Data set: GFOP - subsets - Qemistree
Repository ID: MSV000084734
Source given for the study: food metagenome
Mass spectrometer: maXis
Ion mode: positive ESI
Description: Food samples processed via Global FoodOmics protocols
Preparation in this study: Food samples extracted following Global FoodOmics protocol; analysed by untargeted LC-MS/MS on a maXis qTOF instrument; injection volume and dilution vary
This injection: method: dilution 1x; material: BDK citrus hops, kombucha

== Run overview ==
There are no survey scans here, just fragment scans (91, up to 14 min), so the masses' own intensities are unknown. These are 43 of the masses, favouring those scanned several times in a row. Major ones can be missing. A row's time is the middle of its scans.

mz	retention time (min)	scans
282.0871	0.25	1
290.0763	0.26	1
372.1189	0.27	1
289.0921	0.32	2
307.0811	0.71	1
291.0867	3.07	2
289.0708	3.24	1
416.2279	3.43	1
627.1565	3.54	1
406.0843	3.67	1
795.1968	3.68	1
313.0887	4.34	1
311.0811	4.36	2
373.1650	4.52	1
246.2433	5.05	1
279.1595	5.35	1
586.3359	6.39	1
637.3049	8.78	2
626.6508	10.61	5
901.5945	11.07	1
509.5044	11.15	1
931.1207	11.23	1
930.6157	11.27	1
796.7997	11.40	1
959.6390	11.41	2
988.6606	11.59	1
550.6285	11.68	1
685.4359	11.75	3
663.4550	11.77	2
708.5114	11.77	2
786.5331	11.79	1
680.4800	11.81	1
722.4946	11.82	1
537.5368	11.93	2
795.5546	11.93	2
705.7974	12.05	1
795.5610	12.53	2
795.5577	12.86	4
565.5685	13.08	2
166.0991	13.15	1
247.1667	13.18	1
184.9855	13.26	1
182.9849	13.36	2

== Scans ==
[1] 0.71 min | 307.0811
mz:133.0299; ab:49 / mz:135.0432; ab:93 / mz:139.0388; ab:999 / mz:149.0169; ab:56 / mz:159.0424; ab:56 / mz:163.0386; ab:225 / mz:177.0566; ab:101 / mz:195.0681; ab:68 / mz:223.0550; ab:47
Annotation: Epigallocatechin, C15H14O7, [M+H]+, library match (level 2). SMILES Oc1cc(O)c2c(c1)OC(c1cc(O)c(O)c(O)c1)C(O)C2 Regioisomers cannot be ruled out by MS2. Class: Phenylpropanoids and polyketides > Flavonoids.
Peak formulas, by exact mass: 163.0386 C9H7O3+; 139.0388 C7H7O3+; 135.0432 C8H7O2+

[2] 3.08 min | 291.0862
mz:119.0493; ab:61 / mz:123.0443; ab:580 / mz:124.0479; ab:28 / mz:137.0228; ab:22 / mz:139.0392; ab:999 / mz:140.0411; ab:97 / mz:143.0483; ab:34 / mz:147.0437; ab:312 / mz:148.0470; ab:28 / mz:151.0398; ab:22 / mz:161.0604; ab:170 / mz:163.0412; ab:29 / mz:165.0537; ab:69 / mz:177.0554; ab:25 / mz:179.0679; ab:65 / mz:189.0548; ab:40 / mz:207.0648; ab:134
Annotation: Putatively epicatechin (C15H14O6, [M+H]+): Oc1cc(O)c2c(c1)OC(c1ccc(O)c(O)c1)C(O)C2 Ambiguous: 3`,4,4`,5,7-Pentahydroxyflavan (Oc1cc(O)c2c(c1)OC(c1ccc(O)c(O)c1)CC2O) fits too. Belongs to Flavonoids.
Peak formulas, by exact mass: 207.0648 C11H11O4+ (C4H4O2 lost); 189.0548 C11H9O3+; 177.0554 C10H9O3+; 165.0537 C9H9O3+; 161.0604 C10H9O2+; 151.0398 C8H7O3+; 147.0437 C9H7O2+; 143.0483 C10H7O+; 139.0392 C7H7O3+; 137.0228 C7H5O3+; 123.0443 C7H7O2+; 119.0493 C8H7O+

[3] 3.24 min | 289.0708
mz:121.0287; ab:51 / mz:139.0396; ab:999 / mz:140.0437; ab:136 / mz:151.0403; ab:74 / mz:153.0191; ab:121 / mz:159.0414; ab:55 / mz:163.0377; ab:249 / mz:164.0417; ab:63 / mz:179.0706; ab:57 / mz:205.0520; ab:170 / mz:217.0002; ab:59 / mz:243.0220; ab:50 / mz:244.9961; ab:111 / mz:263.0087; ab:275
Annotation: C15H13O6+; most likely C15H12O6 as [M+H]+. No structure assigned. This scan alone may not settle the call.
Peak formulas, by exact mass: 153.0191 C7H5O4+; 139.0396 C7H7O3+; 121.0287 C7H5O2+

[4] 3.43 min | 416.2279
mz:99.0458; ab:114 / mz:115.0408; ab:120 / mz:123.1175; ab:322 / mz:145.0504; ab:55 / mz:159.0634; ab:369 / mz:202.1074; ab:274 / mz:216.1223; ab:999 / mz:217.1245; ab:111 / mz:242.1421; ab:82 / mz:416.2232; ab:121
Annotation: C20H34NO8+; most likely C20H33NO8 as [M+H]+. No structure assigned.
Peak formulas, by exact mass: 416.2232 precursor; 216.1223 C10H18NO4+; 202.1074 C9H16NO4+; 145.0504 C6H9O4+; 123.1175 C9H15+; 115.0408 C8H5N+•
Possible structures for C20H33NO8 [M+H]+ (probability): COC(=O)CCC(=O)OCCN1C(C)(C)CC(OC(=O)CCC(=O)O)CC1(C)C (in silico): 0.17; none of these: 0.83

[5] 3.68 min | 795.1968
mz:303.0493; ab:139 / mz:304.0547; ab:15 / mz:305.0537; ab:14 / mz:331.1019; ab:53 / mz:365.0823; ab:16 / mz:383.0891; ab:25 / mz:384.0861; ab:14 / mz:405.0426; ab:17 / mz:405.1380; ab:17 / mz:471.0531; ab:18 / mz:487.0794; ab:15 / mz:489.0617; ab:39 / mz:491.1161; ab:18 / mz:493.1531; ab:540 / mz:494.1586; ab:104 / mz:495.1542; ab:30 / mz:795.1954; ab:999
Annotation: C33H40NaO21+; most likely C33H40O21 as [M+Na]+. No structure assigned. Class: Flavonoids.
Peak formulas, by exact mass: 795.1954 precursor; 495.1542 C16H31O17+; 489.0617 C20H18NaO13+
Possible structures for C33H40O21 [M+Na]+ (probability): quercetin-3-O-glc-1-3-rham-1-6-glucoside, CC1OC(OCC2OC(Oc3c(-c4ccc(O)c(O)c4)oc4cc(O)cc(O)c4c3=O)C(O)C(O)C2O)C(O)C(OC2OC(CO)C(O)C(O)C2O)C1O: 0.11; Quercetin 3-O-glucosylrutinoside, CC1OC(OCC2OC(Oc3c(-c4ccc(O)c(O)c4)oc4cc(O)cc(O)c4c3=O)C(O)C(O)C2O)C(O)C(O)C1OC1OC(CO)C(O)C(O)C1O: 0.04; none of these: 0.85

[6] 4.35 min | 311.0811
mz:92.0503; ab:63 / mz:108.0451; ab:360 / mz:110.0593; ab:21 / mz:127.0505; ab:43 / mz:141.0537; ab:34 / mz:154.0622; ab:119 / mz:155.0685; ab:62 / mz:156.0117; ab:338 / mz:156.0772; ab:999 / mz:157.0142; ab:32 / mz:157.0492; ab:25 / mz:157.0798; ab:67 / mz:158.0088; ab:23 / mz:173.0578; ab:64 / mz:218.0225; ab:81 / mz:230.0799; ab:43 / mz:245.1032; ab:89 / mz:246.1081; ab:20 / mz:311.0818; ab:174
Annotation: Likely Sulfadimethoxine, COc1cc(NS(=O)(=O)c2ccc(N)cc2)nc(OC)n1 (C12H14N4O4S, [M+H]+). Class: Benzene and substituted derivatives.
Peak formulas, by exact mass: 311.0818 precursor; 245.1032 C12H13N4O2+ (H2O2S lost); 218.0225 C6H8N3O4S+ (piece *S(=O)(=O)Nc1cc(OC)nc(OC)n1); 156.0772 C6H10N3O2+ (piece *Nc1cc(OC)nc(OC)n1); 156.0117 C6H6NO2S+ (piece *S(=O)(=O)c1ccc(N)cc1); 154.0622 C8H10O3+•; 127.0505 C5H7N2O2+; 108.0451 C6H6NO+; 92.0503 C6H6N+ (piece *c1ccc(N)cc1)
Possible structures for C12H14N4O4S [M+H]+ (probability): Sulfadimethoxine, COc1cc(NS(=O)(=O)c2ccc(N)cc2)nc(OC)n1: 0.79; sulphamoprine, COc1cc(OC)nc(NS(=O)(=O)c2ccc(N)cc2)n1: 0.09; Sulfadoxine, COc1ncnc(NS(=O)(=O)c2ccc(N)cc2)c1OC: 0.05; none of these: 0.07

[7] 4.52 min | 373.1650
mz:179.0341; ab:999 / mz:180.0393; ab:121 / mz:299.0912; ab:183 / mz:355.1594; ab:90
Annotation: C21H25O6+; most likely C21H24O6 as [M+H]+. No structure assigned.
Peak formulas, by exact mass: 299.0912 C17H15O5+ (C4H10O lost); 179.0341 C9H7O4+

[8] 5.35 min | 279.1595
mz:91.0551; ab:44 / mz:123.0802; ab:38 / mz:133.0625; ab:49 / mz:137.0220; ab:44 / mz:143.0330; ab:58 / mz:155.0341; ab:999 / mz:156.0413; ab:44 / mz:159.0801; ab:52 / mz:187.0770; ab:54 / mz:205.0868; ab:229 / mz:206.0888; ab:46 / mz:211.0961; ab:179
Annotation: Tentatively CC(C)=CCC1=C(O)C(O)(CC=C(C)C)C(=O)CC1=O (C16H22O4, [M+H]+).
Peak formulas, by exact mass: 211.0961 C11H15O4+ (C5H8 lost); 205.0868 C12H13O3+ (C4H10O lost); 159.0801 C11H11O+; 155.0341 C7H7O4+; 143.0330 C6H7O4+; 91.0551 C7H7+
Possible structures for C16H22O4 [M+H]+ (probability): CC(C)=CCC1=C(O)C(O)(CC=C(C)C)C(=O)CC1=O: 0.52; none of these: 0.48

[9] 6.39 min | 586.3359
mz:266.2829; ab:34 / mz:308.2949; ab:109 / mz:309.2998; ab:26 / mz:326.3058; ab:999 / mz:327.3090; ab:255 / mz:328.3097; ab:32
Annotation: Tentatively the lipid PI-Cer 20:0;O2 (C26H52NO11P, [M+H]+).
Peak formulas, by exact mass: 326.3058 C20H40NO2+; 308.2949 C20H38NO+

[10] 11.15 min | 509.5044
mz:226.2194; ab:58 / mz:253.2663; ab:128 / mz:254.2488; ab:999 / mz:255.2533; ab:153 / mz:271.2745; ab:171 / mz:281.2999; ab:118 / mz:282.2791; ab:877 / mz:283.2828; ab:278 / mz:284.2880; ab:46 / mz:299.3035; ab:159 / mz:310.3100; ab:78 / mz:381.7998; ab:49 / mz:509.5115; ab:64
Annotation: [M+H]+ of C32H64N2O2; a weak lead is N-[2-(tetradecanoylamino)ethyl]hexadecanamide, CCCCCCCCCCCCCCCC(=O)NCCNC(=O)CCCCCCCCCCCCC or something close to it. Class: Fatty Acyls.
Peak formulas, by exact mass: 310.3100 C20H40NO+; 282.2791 C18H36NO+; 271.2745 C16H35N2O+; 254.2488 C16H32NO+

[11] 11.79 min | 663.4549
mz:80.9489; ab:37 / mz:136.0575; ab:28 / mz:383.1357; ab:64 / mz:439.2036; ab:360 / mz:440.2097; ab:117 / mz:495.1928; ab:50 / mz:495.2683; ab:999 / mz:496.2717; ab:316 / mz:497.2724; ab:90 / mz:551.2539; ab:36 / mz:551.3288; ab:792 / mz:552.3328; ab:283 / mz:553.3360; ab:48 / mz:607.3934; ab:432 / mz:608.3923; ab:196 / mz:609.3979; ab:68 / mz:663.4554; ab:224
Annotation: Putatively Tris(2,4-di-tert-butylphenyl)phosphate (C42H63O4P, [M+H]+): CC(C)(C)c1ccc(OP(=O)(Oc2ccc(C(C)(C)C)cc2C(C)(C)C)Oc2ccc(C(C)(C)C)cc2C(C)(C)C)c(C(C)(C)C)c1 A positional isomer or stereoisomer could give the same spectrum. Class: Organic acids and derivatives / Organic phosphoric acids and derivatives.
Peak formulas, by exact mass: 663.4554 precursor; 607.3934 C38H56O4P+ (C4H8 lost); 551.3288 C34H48O4P+; 495.2683 C30H40O4P+; 439.2036 C26H32O4P+

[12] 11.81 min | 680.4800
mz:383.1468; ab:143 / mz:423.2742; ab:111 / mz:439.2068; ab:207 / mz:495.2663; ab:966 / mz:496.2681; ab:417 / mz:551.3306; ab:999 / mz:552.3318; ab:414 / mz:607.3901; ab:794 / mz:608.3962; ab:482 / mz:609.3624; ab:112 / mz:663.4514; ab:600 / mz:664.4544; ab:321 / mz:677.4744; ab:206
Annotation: Elutes with scan 11, and together they fit one molecule, C42H63O4P, as [M+H]+ there and [M+NH4]+ here. Likely Tris(2,4-di-tert-butylphenyl)phosphate, CC(C)(C)c1ccc(OP(=O)(Oc2ccc(C(C)(C)C)cc2C(C)(C)C)Oc2ccc(C(C)(C)C)cc2C(C)(C)C)c(C(C)(C)C)c1 (C42H63O4P, [M+NH4]+). Class: Organic phosphoric acids and derivatives.
Peak formulas, by exact mass: 663.4514 C42H64O4P+ (NH3 lost); 608.3962 C38H57O4P+•; 607.3901 C38H56O4P+ (C4H11N lost); 551.3306 C34H48O4P+; 495.2663 C30H40O4P+
Possible structures for C42H63O4P [M+NH4]+ (probability): Tris(2,4-di-tert-butylphenyl)phosphate, CC(C)(C)c1ccc(OP(=O)(Oc2ccc(C(C)(C)C)cc2C(C)(C)C)Oc2ccc(C(C)(C)C)cc2C(C)(C)C)c(C(C)(C)C)c1: 0.80; none of these: 0.20

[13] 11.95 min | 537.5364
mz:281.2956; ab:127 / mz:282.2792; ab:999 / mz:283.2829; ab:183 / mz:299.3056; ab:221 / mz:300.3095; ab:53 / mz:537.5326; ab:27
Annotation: [M+H]+ of C34H68N2O2; a weak lead is N-[2-(hexadecanoylamino)ethyl]hexadecanamide, CCCCCCCCCCCCCCCC(=O)NCCNC(=O)CCCCCCCCCCCCCCC or something close to it. Class: Fatty Acyls.
Peak formulas, by exact mass: 537.5326 precursor; 299.3056 C18H39N2O+; 282.2792 C18H36NO+; 281.2956 C18H37N2+

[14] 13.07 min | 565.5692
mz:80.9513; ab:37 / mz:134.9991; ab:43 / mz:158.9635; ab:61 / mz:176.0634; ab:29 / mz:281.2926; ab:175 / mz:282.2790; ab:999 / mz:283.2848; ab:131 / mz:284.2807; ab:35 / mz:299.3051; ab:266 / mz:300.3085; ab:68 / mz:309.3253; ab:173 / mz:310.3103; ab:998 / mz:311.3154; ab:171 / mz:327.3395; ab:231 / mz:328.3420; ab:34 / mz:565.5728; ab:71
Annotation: [M+H]+ of C36H72N2O2; a weak lead is N-[2-(hexadecanoylamino)ethyl]octadecanamide, CCCCCCCCCCCCCCCCCC(=O)NCCNC(=O)CCCCCCCCCCCCCCC or something close to it. Class: Fatty Acyls.
Peak formulas, by exact mass: 565.5728 precursor; 310.3103 C20H40NO+; 309.3253 C20H41N2+; 299.3051 C18H39N2O+; 282.2790 C18H36NO+

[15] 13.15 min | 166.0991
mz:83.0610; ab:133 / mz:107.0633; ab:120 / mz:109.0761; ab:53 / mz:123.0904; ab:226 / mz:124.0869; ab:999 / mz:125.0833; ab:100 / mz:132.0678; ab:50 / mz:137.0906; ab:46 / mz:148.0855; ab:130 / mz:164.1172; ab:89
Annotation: C8H12N3O+; most likely C8H11N3O as [M+H]+. No structure assigned.
Peak formulas, by exact mass: 124.0869 C6H10N3+ (C2H2O lost); 109.0761 C6H9N2+ (C2H3NO lost); 83.0610 C4H7N2+ (C4H5NO lost)

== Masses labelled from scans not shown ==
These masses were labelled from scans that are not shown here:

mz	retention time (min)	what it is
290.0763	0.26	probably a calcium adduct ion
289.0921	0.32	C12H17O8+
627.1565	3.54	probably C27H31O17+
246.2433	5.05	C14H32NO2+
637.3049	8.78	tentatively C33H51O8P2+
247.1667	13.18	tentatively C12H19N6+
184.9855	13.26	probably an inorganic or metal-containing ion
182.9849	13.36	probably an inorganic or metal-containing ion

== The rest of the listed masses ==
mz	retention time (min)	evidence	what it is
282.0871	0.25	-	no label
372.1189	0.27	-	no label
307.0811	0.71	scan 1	putatively Epigallocatechin, C15H14O7 [M+H]+
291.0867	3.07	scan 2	putatively epicatechin or an isomer, C15H14O6 [M+H]+
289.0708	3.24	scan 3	probably C15H12O6 [M+H]+
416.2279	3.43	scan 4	probably C20H33NO8 [M+H]+
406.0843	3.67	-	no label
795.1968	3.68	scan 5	probably C33H40O21 [M+Na]+
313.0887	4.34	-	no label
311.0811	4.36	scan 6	likely Sulfadimethoxine, C12H14N4O4S [M+H]+, often an added standard
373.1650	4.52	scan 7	probably C21H24O6 [M+H]+
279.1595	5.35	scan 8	tentatively CC(C)=CCC1=C(O)C(O)(CC=C(C)C)C(=O)CC1=O, C16H22O4 [M+H]+
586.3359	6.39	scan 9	tentatively PI-Cer 20:0;O2, C26H52NO11P [M+H]+
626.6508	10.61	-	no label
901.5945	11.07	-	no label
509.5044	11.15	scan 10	tentatively N-[2-(tetradecanoylamino)ethyl]hexadecanamide or an isomer, C32H64N2O2 [M+H]+, usually a lab contaminant
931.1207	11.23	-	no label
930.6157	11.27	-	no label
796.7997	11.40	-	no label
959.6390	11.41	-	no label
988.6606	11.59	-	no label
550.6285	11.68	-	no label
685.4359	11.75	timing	probably [M+Na]+ of the molecule that gives 663.4550 (putatively Tris(2,4-di-tert-butylphenyl)phosphate), usually a lab contaminant
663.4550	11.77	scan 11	putatively Tris(2,4-di-tert-butylphenyl)phosphate, C42H63O4P [M+H]+, usually a lab contaminant
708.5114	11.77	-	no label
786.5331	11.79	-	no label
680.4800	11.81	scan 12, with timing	probably [M+NH4]+ of the molecule that gives 663.4550 (putatively Tris(2,4-di-tert-butylphenyl)phosphate), usually a lab contaminant
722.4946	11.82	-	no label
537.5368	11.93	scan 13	tentatively N-[2-(hexadecanoylamino)ethyl]hexadecanamide or an isomer, C34H68N2O2 [M+H]+, usually a lab contaminant
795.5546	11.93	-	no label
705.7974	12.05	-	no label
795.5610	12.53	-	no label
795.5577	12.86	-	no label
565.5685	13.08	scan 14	tentatively N-[2-(hexadecanoylamino)ethyl]octadecanamide or an isomer, C36H72N2O2 [M+H]+, usually a lab contaminant
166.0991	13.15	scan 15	probably C8H11N3O [M+H]+

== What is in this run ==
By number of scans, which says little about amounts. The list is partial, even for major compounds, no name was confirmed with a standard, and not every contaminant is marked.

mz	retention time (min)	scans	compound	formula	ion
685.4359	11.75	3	putatively Tris(2,4-di-tert-butylphenyl)phosphate, usually a lab contaminant	C42H63O4P	probably [M+Na]+
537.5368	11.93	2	tentatively N-[2-(hexadecanoylamino)ethyl]hexadecanamide or an isomer, usually a lab contaminant	C34H68N2O2	[M+H]+
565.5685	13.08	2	tentatively N-[2-(hexadecanoylamino)ethyl]octadecanamide or an isomer, usually a lab contaminant	C36H72N2O2	[M+H]+
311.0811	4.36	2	likely Sulfadimethoxine, often an added standard	C12H14N4O4S	[M+H]+
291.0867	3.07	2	putatively epicatechin or an isomer	C15H14O6	[M+H]+
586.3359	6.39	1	tentatively PI-Cer 20:0;O2	C26H52NO11P	[M+H]+
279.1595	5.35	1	tentatively CC(C)=CCC1=C(O)C(O)(CC=C(C)C)C(=O)CC1=O	C16H22O4	[M+H]+
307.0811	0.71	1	putatively Epigallocatechin	C15H14O7	[M+H]+
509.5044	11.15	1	tentatively N-[2-(tetradecanoylamino)ethyl]hexadecanamide or an isomer, usually a lab contaminant	C32H64N2O2	[M+H]+